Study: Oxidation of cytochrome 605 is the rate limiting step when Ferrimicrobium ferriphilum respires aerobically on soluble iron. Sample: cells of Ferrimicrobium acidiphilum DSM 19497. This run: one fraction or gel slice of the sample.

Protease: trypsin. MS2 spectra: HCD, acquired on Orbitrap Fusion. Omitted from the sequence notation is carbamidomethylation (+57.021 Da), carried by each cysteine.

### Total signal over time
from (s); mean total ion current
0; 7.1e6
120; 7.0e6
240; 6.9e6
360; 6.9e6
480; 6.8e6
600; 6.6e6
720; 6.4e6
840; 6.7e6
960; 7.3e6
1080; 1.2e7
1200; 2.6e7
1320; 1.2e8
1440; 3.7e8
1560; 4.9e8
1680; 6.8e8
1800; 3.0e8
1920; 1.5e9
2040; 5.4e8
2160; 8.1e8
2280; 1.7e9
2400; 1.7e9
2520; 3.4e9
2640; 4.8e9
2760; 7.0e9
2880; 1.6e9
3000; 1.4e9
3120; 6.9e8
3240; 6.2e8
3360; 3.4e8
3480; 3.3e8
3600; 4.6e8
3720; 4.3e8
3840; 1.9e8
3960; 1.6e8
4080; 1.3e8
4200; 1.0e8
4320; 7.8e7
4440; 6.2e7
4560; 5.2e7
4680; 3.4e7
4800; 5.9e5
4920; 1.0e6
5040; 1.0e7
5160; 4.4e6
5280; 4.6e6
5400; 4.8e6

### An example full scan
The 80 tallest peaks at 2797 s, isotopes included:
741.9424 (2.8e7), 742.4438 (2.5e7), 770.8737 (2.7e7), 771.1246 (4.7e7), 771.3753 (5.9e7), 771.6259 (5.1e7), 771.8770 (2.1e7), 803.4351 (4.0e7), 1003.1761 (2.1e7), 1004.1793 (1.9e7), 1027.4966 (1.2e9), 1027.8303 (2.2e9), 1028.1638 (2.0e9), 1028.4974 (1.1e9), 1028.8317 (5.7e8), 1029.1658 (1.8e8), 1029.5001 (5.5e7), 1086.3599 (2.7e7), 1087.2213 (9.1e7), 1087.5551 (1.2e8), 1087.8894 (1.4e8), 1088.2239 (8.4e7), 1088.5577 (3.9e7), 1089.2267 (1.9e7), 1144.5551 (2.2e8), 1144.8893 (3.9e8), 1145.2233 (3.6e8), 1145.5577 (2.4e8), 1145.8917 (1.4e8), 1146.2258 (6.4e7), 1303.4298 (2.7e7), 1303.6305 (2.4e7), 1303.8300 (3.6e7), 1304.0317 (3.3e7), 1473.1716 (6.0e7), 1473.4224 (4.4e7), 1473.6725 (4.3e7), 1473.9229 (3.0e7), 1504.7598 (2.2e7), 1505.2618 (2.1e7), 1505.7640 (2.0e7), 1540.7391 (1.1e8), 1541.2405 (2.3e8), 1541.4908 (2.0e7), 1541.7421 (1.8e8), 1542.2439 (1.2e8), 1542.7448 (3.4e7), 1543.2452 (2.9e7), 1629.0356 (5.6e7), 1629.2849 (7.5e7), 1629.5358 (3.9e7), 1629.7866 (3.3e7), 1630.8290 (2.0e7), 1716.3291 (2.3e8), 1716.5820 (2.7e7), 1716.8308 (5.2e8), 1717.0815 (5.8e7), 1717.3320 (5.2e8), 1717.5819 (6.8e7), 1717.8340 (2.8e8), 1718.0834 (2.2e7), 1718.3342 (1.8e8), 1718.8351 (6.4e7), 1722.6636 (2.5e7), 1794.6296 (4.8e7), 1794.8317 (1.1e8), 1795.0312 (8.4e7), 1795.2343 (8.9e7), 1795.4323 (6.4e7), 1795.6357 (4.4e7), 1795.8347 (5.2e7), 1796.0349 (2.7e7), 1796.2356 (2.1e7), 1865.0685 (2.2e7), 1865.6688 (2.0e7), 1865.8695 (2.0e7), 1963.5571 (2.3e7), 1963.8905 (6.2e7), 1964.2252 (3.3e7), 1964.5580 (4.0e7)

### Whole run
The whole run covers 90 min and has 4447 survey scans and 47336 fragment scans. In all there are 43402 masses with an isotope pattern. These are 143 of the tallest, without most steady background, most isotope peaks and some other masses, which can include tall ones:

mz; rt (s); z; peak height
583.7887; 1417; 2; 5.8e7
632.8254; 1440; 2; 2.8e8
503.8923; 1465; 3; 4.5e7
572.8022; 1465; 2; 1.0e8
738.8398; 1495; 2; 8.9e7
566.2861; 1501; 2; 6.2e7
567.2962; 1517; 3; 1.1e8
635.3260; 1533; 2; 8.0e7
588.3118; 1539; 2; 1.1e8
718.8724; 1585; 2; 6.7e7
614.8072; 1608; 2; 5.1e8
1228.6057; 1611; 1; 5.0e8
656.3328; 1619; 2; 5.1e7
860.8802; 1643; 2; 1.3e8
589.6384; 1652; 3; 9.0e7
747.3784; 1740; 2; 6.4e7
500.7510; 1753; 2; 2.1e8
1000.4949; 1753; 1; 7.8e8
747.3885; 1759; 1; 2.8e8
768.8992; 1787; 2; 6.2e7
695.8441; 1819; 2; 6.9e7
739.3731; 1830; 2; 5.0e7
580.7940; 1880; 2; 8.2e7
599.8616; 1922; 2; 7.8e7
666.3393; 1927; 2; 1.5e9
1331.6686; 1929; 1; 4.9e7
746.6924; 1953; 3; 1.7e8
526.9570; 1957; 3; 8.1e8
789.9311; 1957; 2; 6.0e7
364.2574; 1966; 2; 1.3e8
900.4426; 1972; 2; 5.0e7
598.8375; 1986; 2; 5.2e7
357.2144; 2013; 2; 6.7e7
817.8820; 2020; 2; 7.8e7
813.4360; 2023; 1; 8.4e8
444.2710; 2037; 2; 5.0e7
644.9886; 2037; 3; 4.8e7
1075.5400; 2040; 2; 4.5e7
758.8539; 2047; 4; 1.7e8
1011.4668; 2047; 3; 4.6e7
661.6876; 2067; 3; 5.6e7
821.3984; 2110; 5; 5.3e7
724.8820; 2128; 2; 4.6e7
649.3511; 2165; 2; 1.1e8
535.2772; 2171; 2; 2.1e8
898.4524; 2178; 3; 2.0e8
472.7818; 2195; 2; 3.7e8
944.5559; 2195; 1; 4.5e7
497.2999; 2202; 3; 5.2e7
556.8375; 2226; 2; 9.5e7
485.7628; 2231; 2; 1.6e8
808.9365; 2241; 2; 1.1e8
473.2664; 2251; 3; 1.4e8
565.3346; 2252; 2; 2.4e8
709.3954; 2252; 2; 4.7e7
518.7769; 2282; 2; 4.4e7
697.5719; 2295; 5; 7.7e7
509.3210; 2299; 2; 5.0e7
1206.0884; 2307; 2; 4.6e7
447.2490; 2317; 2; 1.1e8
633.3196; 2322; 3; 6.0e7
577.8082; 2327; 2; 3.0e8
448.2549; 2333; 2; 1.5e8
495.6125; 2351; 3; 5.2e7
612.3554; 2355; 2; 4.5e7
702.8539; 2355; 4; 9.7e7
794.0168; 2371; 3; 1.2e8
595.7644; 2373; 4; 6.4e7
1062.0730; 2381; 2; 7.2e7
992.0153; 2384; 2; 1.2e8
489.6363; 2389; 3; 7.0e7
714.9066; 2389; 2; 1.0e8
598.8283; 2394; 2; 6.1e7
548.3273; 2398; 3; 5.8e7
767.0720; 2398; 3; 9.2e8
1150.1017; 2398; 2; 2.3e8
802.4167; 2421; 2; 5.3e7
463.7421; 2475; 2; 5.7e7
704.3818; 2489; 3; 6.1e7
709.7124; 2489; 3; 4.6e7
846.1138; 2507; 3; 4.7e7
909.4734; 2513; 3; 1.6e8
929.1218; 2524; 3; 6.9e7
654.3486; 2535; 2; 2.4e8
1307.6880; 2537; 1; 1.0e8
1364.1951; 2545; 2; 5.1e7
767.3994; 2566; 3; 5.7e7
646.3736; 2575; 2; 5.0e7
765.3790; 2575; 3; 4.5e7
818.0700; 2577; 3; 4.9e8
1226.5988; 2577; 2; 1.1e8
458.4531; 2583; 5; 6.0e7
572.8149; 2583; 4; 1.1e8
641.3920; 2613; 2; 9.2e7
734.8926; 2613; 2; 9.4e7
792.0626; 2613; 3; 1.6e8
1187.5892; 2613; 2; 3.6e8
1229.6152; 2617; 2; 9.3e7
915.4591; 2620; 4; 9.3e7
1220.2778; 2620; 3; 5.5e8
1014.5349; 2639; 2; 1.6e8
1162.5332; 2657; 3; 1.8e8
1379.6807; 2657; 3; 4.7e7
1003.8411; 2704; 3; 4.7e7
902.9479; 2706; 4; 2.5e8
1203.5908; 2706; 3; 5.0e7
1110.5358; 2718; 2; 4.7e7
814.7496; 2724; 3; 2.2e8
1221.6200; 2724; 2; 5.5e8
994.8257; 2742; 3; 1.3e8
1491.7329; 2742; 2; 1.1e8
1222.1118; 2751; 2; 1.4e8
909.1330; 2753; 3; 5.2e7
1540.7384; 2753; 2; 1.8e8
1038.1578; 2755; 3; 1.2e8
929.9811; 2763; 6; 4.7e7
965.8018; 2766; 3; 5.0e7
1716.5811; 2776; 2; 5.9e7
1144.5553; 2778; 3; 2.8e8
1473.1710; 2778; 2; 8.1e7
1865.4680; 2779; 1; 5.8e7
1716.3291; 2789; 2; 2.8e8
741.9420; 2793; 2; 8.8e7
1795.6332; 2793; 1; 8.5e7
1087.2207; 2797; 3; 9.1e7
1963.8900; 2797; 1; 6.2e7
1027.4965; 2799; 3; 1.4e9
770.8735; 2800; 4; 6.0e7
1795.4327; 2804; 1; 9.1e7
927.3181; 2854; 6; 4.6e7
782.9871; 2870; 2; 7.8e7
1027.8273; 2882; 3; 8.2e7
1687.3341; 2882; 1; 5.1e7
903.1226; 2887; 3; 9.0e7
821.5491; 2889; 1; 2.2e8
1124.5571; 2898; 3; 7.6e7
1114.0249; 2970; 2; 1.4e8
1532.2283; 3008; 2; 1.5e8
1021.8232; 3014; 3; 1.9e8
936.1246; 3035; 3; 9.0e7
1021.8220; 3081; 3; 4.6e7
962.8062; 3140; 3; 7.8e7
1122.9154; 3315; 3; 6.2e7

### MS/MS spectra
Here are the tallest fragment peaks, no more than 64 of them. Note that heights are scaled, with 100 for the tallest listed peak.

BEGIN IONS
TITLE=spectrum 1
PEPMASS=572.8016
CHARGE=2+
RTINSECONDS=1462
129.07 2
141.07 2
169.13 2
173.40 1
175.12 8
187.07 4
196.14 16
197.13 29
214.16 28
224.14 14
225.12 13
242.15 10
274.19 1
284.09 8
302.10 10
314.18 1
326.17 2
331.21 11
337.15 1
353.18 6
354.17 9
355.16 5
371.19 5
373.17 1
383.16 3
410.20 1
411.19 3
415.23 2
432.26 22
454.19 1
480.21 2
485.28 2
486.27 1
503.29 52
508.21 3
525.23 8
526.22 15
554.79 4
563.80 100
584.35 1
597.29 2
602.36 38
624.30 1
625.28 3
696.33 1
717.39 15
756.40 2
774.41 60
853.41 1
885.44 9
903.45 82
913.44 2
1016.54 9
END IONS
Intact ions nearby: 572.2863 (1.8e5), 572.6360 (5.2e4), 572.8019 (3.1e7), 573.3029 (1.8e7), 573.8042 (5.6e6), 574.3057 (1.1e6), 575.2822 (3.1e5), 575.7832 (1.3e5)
Peaks accounted for:
m/z 175.12: y1 +R
m/z 274.19: y2 +V
m/z 331.21: y3 +G
m/z 432.26: y4 +T
m/z 503.29: y5 +A
m/z 602.36: y6 +V
m/z 717.39: y7 +D
m/z 774.41: y8 +G
m/z 903.45: y9 +E
m/z 1016.54: y10 +L
m/z 242.15: b2 +QL
m/z 371.19: b3 +E
m/z 314.18: y3-NH3
m/z 415.23: y4-NH3
m/z 485.28: y5-H2O
m/z 486.27: y5-NH3
m/z 584.35: y6-H2O
m/z 756.40: y8-H2O
m/z 885.44: y9-H2O
m/z 224.14: b2-H2O
m/z 225.12: b2-NH3
m/z 353.18: b3-H2O
m/z 354.17: b3-NH3
m/z 410.20: b4-H2O
m/z 411.19: b4-NH3
m/z 525.23: b5-H2O
m/z 526.22: b5-NH3
m/z 624.30: b6-H2O
m/z 625.28: b6-NH3
m/z 696.33: b7-NH3
m/z 853.41: b9-H2O
m/z 214.16: a2
m/z 563.80: parent-H2O^2
m/z 187.07: internal EG
m/z 284.09: internal EGD-H2O
m/z 302.10: internal EGD
Suggested sequence: QLEGDVATGVR, secure
From: Chaperonin GroEL (groL2, A0A0D8FWT3)

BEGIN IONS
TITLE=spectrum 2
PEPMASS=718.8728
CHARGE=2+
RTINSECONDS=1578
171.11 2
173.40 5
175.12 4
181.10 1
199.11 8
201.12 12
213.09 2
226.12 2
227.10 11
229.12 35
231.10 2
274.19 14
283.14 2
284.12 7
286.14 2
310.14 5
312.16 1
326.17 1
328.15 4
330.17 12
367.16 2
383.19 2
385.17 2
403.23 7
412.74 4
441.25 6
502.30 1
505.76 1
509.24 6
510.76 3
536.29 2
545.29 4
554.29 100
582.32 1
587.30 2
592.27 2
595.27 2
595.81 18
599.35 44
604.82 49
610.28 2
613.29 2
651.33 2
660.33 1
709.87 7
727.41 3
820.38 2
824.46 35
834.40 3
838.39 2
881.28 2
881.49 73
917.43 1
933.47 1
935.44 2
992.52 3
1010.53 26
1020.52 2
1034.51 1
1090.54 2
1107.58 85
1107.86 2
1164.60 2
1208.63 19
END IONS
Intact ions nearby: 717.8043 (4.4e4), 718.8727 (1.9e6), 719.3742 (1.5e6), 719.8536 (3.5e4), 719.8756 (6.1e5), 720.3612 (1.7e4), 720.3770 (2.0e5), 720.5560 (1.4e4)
Peaks accounted for:
m/z 175.12: y1 +R
m/z 274.19: y2 +V
m/z 403.23: y3 +E
m/z 502.30: y4 +V
m/z 599.35: y5 +P
m/z 727.41: y6 +Q
m/z 824.46: y7 +P
m/z 412.74: y7^2
m/z 881.49: y8 +G
m/z 441.25: y8^2
m/z 1010.53: y9 +E
m/z 505.76: y9^2
m/z 1107.58: y10 +P
m/z 554.29: y10^2
m/z 1208.63: y11 +T
m/z 604.82: y11^2
m/z 229.12: b2 +VE
m/z 330.17: b3 +T
m/z 613.29: b6 +PEG
m/z 838.39: b8 +PQ
m/z 935.44: b9 +P
m/z 1034.51: b10 +V
m/z 582.32: y5-NH3
m/z 992.52: y9-H2O
m/z 545.29: y10-H2O^2
m/z 595.81: y11-H2O^2
m/z 660.33: y12-H2O^2
m/z 312.16: b3-H2O
m/z 595.27: b6-H2O
m/z 820.38: b8-H2O
m/z 917.43: b9-H2O
m/z 201.12: a2
m/z 709.87: parent-H2O^2
m/z 171.11: internal TP-CO
m/z 181.10: internal TP-H2O
m/z 199.11: internal TP
m/z 213.09: internal ET-H2O
m/z 226.12: internal PQ
m/z 227.10: internal PE
m/z 231.10: internal ET
m/z 283.14: internal GPQ
m/z 284.12: internal PEG
m/z 310.14: internal ETP-H2O
m/z 326.17: internal PVE
m/z 328.15: internal ETP
m/z 385.17: internal TPEG
m/z 509.24: internal PEGPQ
Suggested sequence: VETPEGPQPVEVR, secure
From: Uncharacterized protein (FEAC_01460, A0A0D8FYK0)

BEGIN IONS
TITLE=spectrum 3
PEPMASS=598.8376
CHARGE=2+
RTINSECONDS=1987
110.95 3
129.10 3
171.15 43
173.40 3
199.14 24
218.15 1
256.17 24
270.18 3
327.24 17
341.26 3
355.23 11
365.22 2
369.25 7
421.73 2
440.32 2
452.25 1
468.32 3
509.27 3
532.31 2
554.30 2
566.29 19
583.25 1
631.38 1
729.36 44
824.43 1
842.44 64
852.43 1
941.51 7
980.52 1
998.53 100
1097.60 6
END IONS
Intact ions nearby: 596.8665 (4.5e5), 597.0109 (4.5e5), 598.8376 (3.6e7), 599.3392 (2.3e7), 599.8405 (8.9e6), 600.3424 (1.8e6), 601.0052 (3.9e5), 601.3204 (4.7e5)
Peaks accounted for:
m/z 218.15: y2 +AK
m/z 365.22: y3 +F
m/z 452.25: y4 +S
m/z 509.27: y5 +G
m/z 566.29: y6 +G
m/z 729.36: y7 +Y
m/z 842.44: y8 +I
m/z 421.73: y8^2
m/z 941.51: y9 +V
m/z 998.53: y10 +G
m/z 1097.60: y11 +V
m/z 199.14: b2 +VV
m/z 256.17: b3 +G
m/z 355.23: b4 +V
m/z 468.32: b5 +I
m/z 631.38: b6 +Y
m/z 129.10: y1-H2O
m/z 824.43: y8-H2O
m/z 980.52: y10-H2O
m/z 171.15: a2
m/z 327.24: a4
m/z 440.32: a5
m/z 270.18: internal GVI
m/z 369.25: internal VGVI
Suggested sequence: VVGVIYGGSFAK, secure
From: NMT1/THI5 like protein (FEAC_16880, A0A0D8FTJ8)

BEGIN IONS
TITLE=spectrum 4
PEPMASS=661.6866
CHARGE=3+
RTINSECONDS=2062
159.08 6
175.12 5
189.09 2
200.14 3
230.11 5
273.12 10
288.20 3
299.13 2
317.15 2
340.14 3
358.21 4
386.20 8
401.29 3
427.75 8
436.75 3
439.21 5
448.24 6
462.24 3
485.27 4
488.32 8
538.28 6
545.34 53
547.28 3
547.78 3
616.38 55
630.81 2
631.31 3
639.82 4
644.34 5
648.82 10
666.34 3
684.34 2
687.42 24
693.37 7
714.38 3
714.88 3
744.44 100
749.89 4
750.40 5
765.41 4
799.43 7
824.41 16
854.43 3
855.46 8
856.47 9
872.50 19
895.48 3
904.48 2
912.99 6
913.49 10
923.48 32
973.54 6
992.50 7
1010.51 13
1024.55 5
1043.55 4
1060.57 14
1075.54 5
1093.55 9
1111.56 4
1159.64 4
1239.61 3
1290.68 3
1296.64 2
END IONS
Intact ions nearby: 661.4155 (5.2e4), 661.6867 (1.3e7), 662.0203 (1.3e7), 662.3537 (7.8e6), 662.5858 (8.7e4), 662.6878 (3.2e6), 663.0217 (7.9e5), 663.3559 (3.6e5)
Peaks accounted for:
m/z 175.12: y1 +R
m/z 288.20: y2 +I
m/z 401.29: y3 +I
m/z 488.32: y4 +S
m/z 545.34: y5 +G
m/z 616.38: y6 +A
m/z 687.42: y7 +A
m/z 744.44: y8 +G
m/z 872.50: y9 +Q
m/z 436.75: y9^2
m/z 973.54: y10 +T
m/z 1060.57: y11 +S
m/z 1159.64: y12 +V
m/z 1290.68: y13 +M
m/z 714.38: y14^2 +H
m/z 749.89: y15^2 +A
m/z 799.43: y16^2 +V
m/z 912.99: y18^2 +NL
m/z 159.08: b2 +SA
m/z 273.12: b3 +N
m/z 386.20: b4 +L
m/z 485.27: b5 +V
m/z 693.37: b7 +AH
m/z 824.41: b8 +M
m/z 923.48: b9 +V
m/z 462.24: b9^2
m/z 1010.51: b10 +S
m/z 1111.56: b11 +T
m/z 1239.61: b12 +Q
m/z 1296.64: b13 +G
m/z 648.82: b13^2
m/z 684.34: b14^2 +A
m/z 855.46: y9-NH3
m/z 427.75: y9-H2O^2
m/z 1043.55: y11-NH3
m/z 904.48: y18-NH3^2
m/z 992.50: b10-H2O
m/z 1093.55: b11-H2O
m/z 547.28: b11-H2O^2
m/z 639.82: b13-H2O^2
m/z 358.21: a4
m/z 895.48: a9
m/z 189.09: internal ST
m/z 230.11: internal TQ
m/z 299.13: internal STQ-H2O
m/z 317.15: internal STQ
m/z 340.14: internal AHM
m/z 439.21: internal VAHM
m/z 547.78: b11-H2O^2 13C
m/z 714.88: y14^2 13C
m/z 750.40: y15^2 13C
m/z 856.47: y9-NH3 13C
m/z 913.49: y18^2 13C
Suggested sequence: SANLVAHMVSTQGAAGSIIR, secure
From: DUF4232 domain-containing protein (FEAC_03240, A0A0D8FYV9)

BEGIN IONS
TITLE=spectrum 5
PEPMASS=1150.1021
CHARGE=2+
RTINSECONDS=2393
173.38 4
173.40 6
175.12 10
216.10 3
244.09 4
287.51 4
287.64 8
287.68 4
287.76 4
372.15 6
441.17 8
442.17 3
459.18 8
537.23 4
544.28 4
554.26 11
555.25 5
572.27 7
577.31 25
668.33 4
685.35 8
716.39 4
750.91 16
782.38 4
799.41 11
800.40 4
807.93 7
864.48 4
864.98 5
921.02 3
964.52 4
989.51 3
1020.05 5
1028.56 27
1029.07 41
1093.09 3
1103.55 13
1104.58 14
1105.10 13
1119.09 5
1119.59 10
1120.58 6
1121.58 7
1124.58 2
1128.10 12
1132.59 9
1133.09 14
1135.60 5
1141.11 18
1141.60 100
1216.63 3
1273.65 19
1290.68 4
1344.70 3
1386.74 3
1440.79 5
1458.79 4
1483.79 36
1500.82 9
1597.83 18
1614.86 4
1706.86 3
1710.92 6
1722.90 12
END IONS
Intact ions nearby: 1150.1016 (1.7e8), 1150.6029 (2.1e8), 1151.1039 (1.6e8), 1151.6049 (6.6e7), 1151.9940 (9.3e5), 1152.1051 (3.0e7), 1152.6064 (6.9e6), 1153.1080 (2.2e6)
Peaks accounted for:
m/z 175.12: y1 +R
m/z 577.31: y5
m/z 1120.58: y9
m/z 1290.68: y11 +GI
m/z 1500.82: y13 +PI
m/z 750.91: y13^2
m/z 1614.86: y14 +N
m/z 807.93: y14^2
m/z 864.48: y15^2 +L
m/z 921.02: y16^2 +L
m/z 964.52: y17^2 +S
m/z 1028.56: y18^2 +Q
m/z 1093.09: y19^2 +E
m/z 244.09: b2 +NE
m/z 372.15: b3 +Q
m/z 459.18: b4 +S
m/z 572.27: b5 +L
m/z 685.35: b6 +L
m/z 1722.90: b15
m/z 716.39: y6-NH3
m/z 989.51: y8-NH3
m/z 1103.55: y9-NH3
m/z 1216.63: y10-NH3
m/z 1273.65: y11-NH3
m/z 1386.74: y12-NH3
m/z 1483.79: y13-NH3
m/z 1597.83: y14-NH3
m/z 1710.92: y15-NH3
m/z 1020.05: y18-NH3^2
m/z 441.17: b4-H2O
m/z 554.26: b5-H2O
m/z 668.33: b6-NH3
m/z 782.38: b7-NH3
m/z 216.10: a2
m/z 544.28: a5
m/z 1141.11: parent-H2O^2
m/z 1141.60: parent-NH3^2
m/z 1029.07: y18^2 13C
m/z 1121.58: y9 13C
Suggested sequence: NEQSLLNPIGINCIRPFGTR, secure
From: Phage tail sheath protein (FEAC_28460, A0A0D8FR14)

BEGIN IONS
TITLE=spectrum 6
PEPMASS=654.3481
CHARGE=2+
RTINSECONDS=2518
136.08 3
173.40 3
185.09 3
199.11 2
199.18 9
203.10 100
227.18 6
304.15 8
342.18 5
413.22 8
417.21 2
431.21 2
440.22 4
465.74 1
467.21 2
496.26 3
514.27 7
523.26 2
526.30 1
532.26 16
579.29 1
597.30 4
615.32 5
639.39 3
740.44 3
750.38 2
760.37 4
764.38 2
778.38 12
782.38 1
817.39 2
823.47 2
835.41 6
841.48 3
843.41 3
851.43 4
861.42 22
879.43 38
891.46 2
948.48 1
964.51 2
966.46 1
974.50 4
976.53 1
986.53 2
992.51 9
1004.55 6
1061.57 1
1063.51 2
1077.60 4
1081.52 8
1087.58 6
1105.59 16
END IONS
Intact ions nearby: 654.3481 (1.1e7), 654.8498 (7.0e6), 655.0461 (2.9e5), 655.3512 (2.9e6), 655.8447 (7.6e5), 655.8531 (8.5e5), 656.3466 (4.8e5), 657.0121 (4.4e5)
Peaks accounted for:
m/z 203.10: y2 +PS
m/z 304.15: y3 +T
m/z 467.21: y4 +Y
m/z 1081.52: y10
m/z 227.18: b2 +LL
m/z 639.39: b6
m/z 740.44: b7 +T
m/z 841.48: b8 +T
m/z 1004.55: b9 +Y
m/z 1105.59: b10 +T
m/z 185.09: y2-H2O
m/z 966.46: y9-H2O
m/z 1063.51: y10-H2O
m/z 823.47: b8-H2O
m/z 986.53: b9-H2O
m/z 1087.58: b10-H2O
m/z 199.18: a2
m/z 1077.60: a10
m/z 199.11: internal TP
m/z 342.18: internal PPF
m/z 413.22: internal PPFA
m/z 417.21: internal PFAT
m/z 514.27: internal PPFAT
m/z 615.32: internal PPFATT
m/z 136.08: immonium Y
Suggested sequence: LLPPFATTYTPS, secure
From: cytochrome-c oxidase (ctaC2, A0A0D8FR91)

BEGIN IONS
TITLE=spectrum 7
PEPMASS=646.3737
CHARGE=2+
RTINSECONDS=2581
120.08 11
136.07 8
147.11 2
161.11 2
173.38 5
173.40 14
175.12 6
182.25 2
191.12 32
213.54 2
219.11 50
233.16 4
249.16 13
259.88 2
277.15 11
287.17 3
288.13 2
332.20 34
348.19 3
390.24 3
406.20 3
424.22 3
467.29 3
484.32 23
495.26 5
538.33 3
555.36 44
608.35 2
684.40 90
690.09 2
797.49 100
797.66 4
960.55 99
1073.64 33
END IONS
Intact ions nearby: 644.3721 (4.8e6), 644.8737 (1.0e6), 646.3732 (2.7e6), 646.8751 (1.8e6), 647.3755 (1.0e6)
Peaks accounted for:
m/z 175.12: y1 +R
m/z 484.32: y4 +PVL
m/z 555.36: y5 +A
m/z 684.40: y6 +E
m/z 797.49: y7 +L
m/z 960.55: y8 +Y
m/z 1073.64: y9 +L
m/z 219.11: b2 +AF
m/z 332.20: b3 +L
m/z 495.26: b4 +Y
m/z 608.35: b5 +L
m/z 538.33: y5-NH3
m/z 390.24: y7-H2O^2
m/z 191.12: a2
m/z 249.16: internal LY-CO
m/z 277.15: internal LY
m/z 406.20: internal YLE
m/z 424.22: internal FLY
m/z 120.08: immonium F
m/z 136.07: immonium Y
Suggested sequence: AFLYLEAPVLR, secure
From: Pyruvate dehydrogenase E1 component subunit beta (pdhB, A0A0D8FUC0)

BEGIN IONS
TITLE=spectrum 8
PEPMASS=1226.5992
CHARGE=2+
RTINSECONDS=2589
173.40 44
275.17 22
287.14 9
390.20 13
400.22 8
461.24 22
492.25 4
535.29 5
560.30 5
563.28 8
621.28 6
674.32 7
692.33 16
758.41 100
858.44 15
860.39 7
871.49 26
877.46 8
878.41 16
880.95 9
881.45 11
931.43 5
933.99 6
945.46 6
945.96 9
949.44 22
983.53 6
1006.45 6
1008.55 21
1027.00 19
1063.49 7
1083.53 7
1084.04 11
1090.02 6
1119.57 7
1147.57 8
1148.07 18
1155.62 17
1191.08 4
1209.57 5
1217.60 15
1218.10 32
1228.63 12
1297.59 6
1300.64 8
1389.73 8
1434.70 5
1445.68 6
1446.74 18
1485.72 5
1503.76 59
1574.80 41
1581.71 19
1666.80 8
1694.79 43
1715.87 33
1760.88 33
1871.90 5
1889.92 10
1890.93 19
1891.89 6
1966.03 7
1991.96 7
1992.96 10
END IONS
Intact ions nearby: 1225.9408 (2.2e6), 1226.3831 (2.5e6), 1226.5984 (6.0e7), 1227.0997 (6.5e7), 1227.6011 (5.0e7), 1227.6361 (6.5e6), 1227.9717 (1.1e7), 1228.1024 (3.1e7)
Peaks accounted for:
m/z 275.17: y3 +AGK
m/z 390.20: y4 +D
m/z 461.24: y5 +A
m/z 560.30: y6 +V
m/z 758.41: y8 +PT
m/z 871.49: y9 +L
m/z 1008.55: y10 +H
m/z 1155.62: y11 +F
m/z 1389.73: y13 +YA
m/z 1446.74: y14 +G
m/z 1503.76: y15 +G
m/z 1574.80: y16 +A
m/z 1760.88: y17 +W
m/z 880.95: y17^2
m/z 1889.92: y18 +E
m/z 945.46: y18^2
m/z 1027.00: y19^2 +Y
m/z 1083.53: y20^2 +L
m/z 1147.57: y22^2 +GA
m/z 1191.08: y23^2 +S
m/z 287.14: b4
m/z 400.22: b5 +L
m/z 563.28: b6 +Y
m/z 692.33: b7 +E
m/z 878.41: b8 +W
m/z 949.44: b9 +A
m/z 1063.49: b11 +GG
m/z 1297.59: b13 +YA
m/z 1581.71: b15 +FH
m/z 1694.79: b16 +L
m/z 1991.96: b19 +PTV
m/z 1871.90: y18-H2O
m/z 674.32: b7-H2O
m/z 860.39: b8-H2O
m/z 931.43: b9-H2O
m/z 1666.80: a16
m/z 1217.60: parent-H2O^2
m/z 1218.10: parent-NH3^2
m/z 881.45: y17^2 13C
m/z 945.96: y18^2 13C
m/z 1148.07: y22^2 13C
m/z 1890.93: y18 13C
m/z 1992.96: b19 13C
Suggested sequence: ASGALYEWAGGYAFHLPTVADAGK, secure
From: Uncharacterized protein (FEAC_09450, A0A0D8FVC6)

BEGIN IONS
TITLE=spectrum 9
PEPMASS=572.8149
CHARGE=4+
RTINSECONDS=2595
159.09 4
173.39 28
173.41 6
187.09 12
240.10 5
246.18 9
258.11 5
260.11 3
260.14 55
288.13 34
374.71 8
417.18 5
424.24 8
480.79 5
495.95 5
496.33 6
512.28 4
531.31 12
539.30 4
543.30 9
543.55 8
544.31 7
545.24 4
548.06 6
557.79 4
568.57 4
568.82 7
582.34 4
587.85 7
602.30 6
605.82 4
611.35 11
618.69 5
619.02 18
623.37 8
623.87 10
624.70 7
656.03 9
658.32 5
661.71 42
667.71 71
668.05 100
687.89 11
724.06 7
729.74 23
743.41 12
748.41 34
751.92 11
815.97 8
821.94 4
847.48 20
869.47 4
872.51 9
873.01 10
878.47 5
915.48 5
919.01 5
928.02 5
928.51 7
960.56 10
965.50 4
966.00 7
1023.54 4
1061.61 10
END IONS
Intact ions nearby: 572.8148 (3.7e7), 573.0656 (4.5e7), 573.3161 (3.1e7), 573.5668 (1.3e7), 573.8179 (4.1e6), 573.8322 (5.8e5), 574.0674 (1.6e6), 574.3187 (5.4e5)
Peaks accounted for:
m/z 246.18: y2 +VK
m/z 496.33: y4 +HL
m/z 611.35: y5 +D
m/z 748.41: y6 +H
m/z 374.71: y6^2
m/z 847.48: y7 +V
m/z 424.24: y7^2
m/z 960.56: y8 +L
m/z 480.79: y8^2
m/z 1061.61: y9 +T
m/z 531.31: y9^2
m/z 587.85: y10^2 +L
m/z 623.37: y11^2 +A
m/z 687.89: y12^2 +E
m/z 751.92: y13^2 +Q
m/z 815.97: y14^2 +K
m/z 544.31: y14^3
m/z 872.51: y15^2 +L
m/z 624.70: y16^3 +Q
m/z 667.71: y17^3 +E
m/z 729.74: y18^3 +W
m/z 288.13: b2 +TW
m/z 417.18: b3 +E
m/z 545.24: b4 +Q
m/z 658.32: b5 +L
m/z 557.79: b9^2
m/z 965.50: b16^2
m/z 743.41: y13-NH3^2
m/z 928.02: y16-NH3^2
m/z 260.14: a2
m/z 568.57: parent-NH3^4
m/z 240.10: internal EQ-H2O
m/z 258.11: internal EQ
m/z 159.09: immonium W
m/z 568.82: parent-NH3^4 13C
m/z 623.87: y11^2 13C
m/z 668.05: y17^3 13C
m/z 873.01: y15^2 13C
m/z 928.51: y16-NH3^2 13C
m/z 966.00: b16^2 13C
Suggested sequence: TWEQLKQEALTLVHDHLVK, secure
From: Putative ABC transporter-binding protein (FEAC_27220, A0A0D8FQH5)

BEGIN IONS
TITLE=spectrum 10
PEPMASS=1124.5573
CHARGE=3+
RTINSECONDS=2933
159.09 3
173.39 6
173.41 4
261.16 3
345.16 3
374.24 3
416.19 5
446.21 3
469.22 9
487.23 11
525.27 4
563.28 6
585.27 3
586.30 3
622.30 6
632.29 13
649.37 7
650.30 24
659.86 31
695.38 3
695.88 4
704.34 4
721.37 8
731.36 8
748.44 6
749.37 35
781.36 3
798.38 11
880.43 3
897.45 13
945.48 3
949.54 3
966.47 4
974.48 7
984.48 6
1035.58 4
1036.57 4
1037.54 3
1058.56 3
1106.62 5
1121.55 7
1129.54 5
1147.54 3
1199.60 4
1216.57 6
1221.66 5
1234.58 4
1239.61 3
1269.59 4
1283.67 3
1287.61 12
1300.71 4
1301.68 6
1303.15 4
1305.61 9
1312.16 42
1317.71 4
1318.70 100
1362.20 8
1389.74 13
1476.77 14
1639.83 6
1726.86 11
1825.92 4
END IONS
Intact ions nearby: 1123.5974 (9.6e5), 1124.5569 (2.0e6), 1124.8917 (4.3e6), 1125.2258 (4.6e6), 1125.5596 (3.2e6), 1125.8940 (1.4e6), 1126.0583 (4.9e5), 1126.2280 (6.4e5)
Peaks accounted for:
m/z 261.16: y2 +NK
m/z 374.24: y3 +L
m/z 649.37: y5 +FQ
m/z 748.44: y6 +V
m/z 1035.58: y9 +STV
m/z 1106.62: y10 +A
m/z 1221.66: y11 +N[+0.9840]
m/z 1318.70: y12 +P
m/z 659.86: y12^2
m/z 1389.74: y13 +A
m/z 695.38: y13^2
m/z 1476.77: y14 +S
m/z 1639.83: y15 +Y
m/z 1726.86: y16 +S
m/z 1825.92: y17 +V
m/z 1199.60: y22^2
m/z 1312.16: y25^2 +PGA
m/z 345.16: b3 +SAW
m/z 416.19: b4 +A
m/z 487.23: b5 +A
m/z 650.30: b6 +Y
m/z 749.37: b7 +V
m/z 974.48: b10 +PGA
m/z 1121.55: b11 +F
m/z 1300.71: y12-H2O
m/z 1301.68: y12-NH3
m/z 1303.15: y25-H2O^2
m/z 469.22: b5-H2O
m/z 632.29: b6-H2O
m/z 731.36: b7-H2O
m/z 622.30: a6
m/z 721.37: a7
m/z 525.27: internal PDNVV
m/z 585.27: internal PGAFPD
m/z 159.09: immonium W
m/z 695.88: y13^2 13C
m/z 1036.57: y9 13C
Suggested sequence: SAWAAYVPGAFPDNVVSYSAPN[+0.9840]ASTVVFQLNK, probable
From: Periplasmic oligopeptide-binding protein (oppA, A0A0D8FXN5)

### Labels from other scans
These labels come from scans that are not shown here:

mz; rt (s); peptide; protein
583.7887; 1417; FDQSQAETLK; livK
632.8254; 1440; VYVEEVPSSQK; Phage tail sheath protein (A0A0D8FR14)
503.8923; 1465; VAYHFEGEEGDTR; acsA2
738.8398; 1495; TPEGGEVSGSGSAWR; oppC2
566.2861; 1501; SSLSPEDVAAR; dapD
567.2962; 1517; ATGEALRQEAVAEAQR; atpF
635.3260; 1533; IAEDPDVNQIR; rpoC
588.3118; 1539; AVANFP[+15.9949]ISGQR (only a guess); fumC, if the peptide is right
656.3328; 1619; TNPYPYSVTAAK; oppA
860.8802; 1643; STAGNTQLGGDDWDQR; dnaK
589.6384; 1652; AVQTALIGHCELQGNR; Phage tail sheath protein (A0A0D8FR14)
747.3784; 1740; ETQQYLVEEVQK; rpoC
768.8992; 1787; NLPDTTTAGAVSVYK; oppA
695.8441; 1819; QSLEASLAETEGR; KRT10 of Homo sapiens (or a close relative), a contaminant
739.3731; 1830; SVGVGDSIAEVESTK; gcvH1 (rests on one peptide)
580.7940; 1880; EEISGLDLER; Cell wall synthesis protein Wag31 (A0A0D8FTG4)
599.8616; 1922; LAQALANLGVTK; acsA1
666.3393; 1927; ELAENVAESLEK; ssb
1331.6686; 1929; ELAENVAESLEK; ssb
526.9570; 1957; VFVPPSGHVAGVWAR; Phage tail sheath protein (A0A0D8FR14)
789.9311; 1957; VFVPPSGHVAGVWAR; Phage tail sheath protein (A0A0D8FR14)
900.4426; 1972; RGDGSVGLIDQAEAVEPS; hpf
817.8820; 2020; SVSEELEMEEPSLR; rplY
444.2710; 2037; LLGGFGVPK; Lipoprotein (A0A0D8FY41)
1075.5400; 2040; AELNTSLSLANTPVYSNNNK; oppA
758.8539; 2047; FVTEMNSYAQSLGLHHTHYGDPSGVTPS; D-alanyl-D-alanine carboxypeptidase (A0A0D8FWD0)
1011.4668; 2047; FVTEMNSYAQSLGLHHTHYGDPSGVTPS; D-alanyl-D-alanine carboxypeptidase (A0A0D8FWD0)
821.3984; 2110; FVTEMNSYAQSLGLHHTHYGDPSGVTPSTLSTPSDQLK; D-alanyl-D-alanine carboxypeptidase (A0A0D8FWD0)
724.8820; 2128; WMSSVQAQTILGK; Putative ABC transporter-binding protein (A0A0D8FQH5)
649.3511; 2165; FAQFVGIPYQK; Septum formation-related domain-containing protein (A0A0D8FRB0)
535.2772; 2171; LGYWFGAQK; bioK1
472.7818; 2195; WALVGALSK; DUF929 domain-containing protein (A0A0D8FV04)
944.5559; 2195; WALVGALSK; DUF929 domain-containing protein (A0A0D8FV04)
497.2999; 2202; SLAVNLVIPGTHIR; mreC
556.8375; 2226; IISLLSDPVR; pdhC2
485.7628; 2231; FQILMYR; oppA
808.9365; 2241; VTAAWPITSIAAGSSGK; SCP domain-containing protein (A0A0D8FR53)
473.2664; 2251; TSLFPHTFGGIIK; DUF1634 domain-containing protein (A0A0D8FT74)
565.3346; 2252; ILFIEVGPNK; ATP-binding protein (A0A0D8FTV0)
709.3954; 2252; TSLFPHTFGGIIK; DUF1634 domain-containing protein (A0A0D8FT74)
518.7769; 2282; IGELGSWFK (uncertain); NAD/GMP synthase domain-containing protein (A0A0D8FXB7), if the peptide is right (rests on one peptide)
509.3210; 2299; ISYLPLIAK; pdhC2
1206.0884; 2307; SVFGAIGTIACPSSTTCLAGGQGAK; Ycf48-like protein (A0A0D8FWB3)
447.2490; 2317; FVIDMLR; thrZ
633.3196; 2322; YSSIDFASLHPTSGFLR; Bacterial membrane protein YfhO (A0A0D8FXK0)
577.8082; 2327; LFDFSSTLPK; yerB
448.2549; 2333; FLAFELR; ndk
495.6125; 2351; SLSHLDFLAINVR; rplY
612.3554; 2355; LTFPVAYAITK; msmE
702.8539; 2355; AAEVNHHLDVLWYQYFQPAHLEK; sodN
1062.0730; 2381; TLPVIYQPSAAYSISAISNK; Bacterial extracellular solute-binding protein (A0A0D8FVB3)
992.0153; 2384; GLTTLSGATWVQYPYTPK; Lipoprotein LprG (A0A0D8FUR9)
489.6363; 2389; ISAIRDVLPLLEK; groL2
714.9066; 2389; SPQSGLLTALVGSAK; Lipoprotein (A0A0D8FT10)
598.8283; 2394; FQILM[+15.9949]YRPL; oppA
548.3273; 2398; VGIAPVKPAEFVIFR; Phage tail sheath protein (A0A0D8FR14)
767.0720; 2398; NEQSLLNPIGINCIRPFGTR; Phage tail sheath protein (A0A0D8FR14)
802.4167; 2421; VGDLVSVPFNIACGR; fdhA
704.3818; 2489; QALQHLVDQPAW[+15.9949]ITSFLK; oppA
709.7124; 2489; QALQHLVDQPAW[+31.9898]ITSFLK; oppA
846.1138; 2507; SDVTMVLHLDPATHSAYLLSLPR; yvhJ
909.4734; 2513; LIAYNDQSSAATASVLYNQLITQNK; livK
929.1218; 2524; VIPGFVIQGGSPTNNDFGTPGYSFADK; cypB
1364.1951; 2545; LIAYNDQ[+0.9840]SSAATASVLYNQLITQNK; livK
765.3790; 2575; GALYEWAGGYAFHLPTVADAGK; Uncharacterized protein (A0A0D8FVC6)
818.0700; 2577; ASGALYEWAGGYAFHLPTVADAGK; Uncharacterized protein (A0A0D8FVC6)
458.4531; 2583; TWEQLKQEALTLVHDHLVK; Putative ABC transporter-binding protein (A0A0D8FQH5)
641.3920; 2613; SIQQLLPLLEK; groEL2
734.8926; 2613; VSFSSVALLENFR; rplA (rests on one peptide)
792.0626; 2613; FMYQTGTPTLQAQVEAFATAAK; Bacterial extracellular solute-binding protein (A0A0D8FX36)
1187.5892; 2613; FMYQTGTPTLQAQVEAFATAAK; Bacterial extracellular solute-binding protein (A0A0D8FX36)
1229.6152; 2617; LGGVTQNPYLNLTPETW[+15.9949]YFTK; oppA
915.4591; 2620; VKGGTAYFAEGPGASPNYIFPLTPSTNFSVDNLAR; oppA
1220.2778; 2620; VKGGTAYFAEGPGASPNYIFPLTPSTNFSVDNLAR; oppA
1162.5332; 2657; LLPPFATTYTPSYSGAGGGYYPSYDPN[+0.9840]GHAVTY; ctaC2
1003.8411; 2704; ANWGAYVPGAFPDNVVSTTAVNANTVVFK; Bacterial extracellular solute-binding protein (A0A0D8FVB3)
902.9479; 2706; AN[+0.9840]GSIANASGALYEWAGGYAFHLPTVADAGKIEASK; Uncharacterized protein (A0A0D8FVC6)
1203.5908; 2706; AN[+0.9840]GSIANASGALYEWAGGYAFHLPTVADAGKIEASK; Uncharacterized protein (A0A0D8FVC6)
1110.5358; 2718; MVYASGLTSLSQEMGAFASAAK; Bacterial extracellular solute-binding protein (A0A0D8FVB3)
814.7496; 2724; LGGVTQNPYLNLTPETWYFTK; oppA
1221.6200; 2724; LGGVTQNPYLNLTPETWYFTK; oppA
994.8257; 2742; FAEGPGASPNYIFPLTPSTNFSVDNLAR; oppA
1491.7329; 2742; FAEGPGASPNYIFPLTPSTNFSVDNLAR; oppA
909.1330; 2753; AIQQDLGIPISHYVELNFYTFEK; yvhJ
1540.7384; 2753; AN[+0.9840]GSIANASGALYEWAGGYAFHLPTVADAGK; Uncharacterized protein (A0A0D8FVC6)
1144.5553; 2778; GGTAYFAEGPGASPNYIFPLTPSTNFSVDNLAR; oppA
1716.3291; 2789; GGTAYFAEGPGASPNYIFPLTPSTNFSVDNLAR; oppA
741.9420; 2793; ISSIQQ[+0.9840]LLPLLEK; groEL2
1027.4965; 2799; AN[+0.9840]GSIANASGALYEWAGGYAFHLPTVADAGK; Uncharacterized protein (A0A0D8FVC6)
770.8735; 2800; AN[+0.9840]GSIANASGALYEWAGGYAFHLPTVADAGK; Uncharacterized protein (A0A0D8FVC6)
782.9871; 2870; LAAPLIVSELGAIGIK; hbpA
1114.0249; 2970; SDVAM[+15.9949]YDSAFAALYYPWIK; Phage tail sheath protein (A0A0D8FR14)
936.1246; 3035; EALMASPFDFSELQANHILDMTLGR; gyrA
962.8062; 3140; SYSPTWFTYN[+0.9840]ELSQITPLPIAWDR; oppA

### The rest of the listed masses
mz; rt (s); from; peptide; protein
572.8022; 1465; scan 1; QLEGDVATGVR; groL2
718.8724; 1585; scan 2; VETPEGPQPVEVR; Uncharacterized protein (A0A0D8FYK0)
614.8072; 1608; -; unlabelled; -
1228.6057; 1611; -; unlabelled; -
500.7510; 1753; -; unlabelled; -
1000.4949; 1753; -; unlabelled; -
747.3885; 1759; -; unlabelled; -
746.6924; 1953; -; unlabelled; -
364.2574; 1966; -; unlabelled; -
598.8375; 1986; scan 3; VVGVIYGGSFAK; NMT1/THI5 like protein (A0A0D8FTJ8)
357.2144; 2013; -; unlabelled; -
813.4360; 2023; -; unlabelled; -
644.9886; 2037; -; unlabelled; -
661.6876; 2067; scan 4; SANLVAHMVSTQGAAGSIIR; DUF4232 domain-containing protein (A0A0D8FYV9)
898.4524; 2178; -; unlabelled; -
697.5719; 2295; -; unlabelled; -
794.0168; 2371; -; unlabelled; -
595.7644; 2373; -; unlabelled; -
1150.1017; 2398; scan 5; NEQSLLNPIGINCIRPFGTR; Phage tail sheath protein (A0A0D8FR14)
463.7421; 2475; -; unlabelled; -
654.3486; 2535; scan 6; LLPPFATTYTPS; ctaC2
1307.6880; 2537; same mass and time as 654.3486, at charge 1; LLPPFATTYTPS; ctaC2
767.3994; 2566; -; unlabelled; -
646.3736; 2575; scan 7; AFLYLEAPVLR; pdhB
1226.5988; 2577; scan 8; ASGALYEWAGGYAFHLPTVADAGK; Uncharacterized protein (A0A0D8FVC6)
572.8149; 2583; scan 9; TWEQLKQEALTLVHDHLVK; Putative ABC transporter-binding protein (A0A0D8FQH5)
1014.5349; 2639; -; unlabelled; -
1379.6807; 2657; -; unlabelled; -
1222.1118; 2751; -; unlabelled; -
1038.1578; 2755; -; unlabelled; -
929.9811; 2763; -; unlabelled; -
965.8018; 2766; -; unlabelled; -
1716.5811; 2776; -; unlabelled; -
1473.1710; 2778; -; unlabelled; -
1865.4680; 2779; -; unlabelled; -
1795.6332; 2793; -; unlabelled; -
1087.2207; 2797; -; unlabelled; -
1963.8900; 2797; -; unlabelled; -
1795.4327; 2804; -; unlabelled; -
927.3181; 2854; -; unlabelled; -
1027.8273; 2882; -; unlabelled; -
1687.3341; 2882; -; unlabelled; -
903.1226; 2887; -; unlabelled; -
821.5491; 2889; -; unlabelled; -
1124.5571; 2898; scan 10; SAWAAYVPGAFPDNVVSYSAPN[+0.9840]ASTVVFQLNK; oppA
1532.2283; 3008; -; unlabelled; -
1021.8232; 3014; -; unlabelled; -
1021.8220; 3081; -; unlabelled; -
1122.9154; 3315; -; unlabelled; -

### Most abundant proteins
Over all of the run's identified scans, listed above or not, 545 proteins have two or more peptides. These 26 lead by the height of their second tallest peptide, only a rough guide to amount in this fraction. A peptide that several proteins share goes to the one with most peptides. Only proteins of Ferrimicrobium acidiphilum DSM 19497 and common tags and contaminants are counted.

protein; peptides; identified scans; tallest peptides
Phage tail sheath protein (FEAC_28460, A0A0D8FR14); 43; 489; 9.2e8 8.1e8 2.8e8
Periplasmic oligopeptide-binding protein (oppA, A0A0D8FXN5); 106; 914; 5.5e8 5.5e8 2.8e8
Uncharacterized protein (FEAC_09450, A0A0D8FVC6); 21; 456; 1.4e9 4.9e8 2.5e8
cytochrome-c oxidase (ctaC2, A0A0D8FR91); 16; 97; 2.4e8 1.8e8 1.6e7
Chaperonin GroEL (groEL2, A0A0D8FX83); 14; 51; 9.2e7 8.8e7 2.9e7
Chaperonin GroEL (groL2, A0A0D8FWT3); 18; 102; 1.0e8 7.0e7 3.7e7
DNA-directed RNA polymerase subunit beta' (rpoC, A0A0D8FX28); 20; 72; 8.0e7 6.4e7 2.3e7
Leucine-specific-binding protein (livK, A0A0D8FQH3); 25; 120; 1.6e8 5.8e7 2.9e7
D-alanyl-D-alanine carboxypeptidase (FEAC_08450, A0A0D8FWD0); 17; 113; 1.7e8 5.3e7 2.1e7
50S ribosomal protein L25 (rplY, A0A0D8FUX0); 7; 69; 7.8e7 5.2e7 4.2e6
Dihydrolipoamide acetyltransferase component of pyruvate dehydrogenase complex (pdhC2, A0A0D8FX82); 2; 13; 9.5e7 5.0e7
Bacterial extracellular solute-binding protein (FEAC_09250, A0A0D8FVB3); 18; 110; 7.2e7 4.7e7 4.7e7
Putative transcriptional regulator YvhJ (yvhJ, A0A0D8FXJ1); 8; 41; 5.2e7 4.7e7 3.6e7
Putative ABC transporter-binding protein (FEAC_27220, A0A0D8FQH5); 27; 207; 1.1e8 4.6e7 3.1e7
Bacterial extracellular solute-binding protein (FEAC_02050, A0A0D8FX36); 14; 628; 3.6e8 4.0e7 3.2e7
Chaperone protein DnaK (dnaK, A0A0D8FY77); 15; 139; 1.3e8 3.8e7 3.4e7
ATP synthase subunit b (atpF, A0A0D8FWR0); 3; 26; 1.1e8 3.8e7 4.2e6
Acetate--CoA ligase (acsA2, A0A0D8FRT3); 13; 46; 4.5e7 3.7e7 1.4e7
Keratin, type I cytoskeletal 10 (KRT10, P13645, Homo sapiens), a common contaminant; 8; 39; 6.9e7 3.5e7 1.3e7
Heme-binding protein A (hbpA, A0A0D8FTQ9); 21; 97; 7.8e7 3.4e7 2.5e7
Nucleoside diphosphate kinase (ndk, A0A0D8FYY3); 3; 42; 1.5e8 3.2e7 6.0e5
Pyruvate dehydrogenase E1 component subunit beta (pdhB, A0A0D8FUC0); 6; 21; 5.0e7 3.1e7 2.3e6
Translation initiation factor IF-2 (infB, A0A0D8FYI4); 8; 68; 3.0e7 2.9e7 1.1e7
Peptidyl-prolyl cis-trans isomerase (cypB, A0A0D8FTG1); 10; 81; 6.9e7 2.8e7 1.6e7
DNA-directed RNA polymerase subunit alpha (rpoA, A0A0D8FWV2); 11; 56; 2.8e7 2.7e7 1.9e7
NMT1/THI5 like protein (FEAC_16880, A0A0D8FTJ8); 8; 36; 5.2e7 2.7e7 5.8e6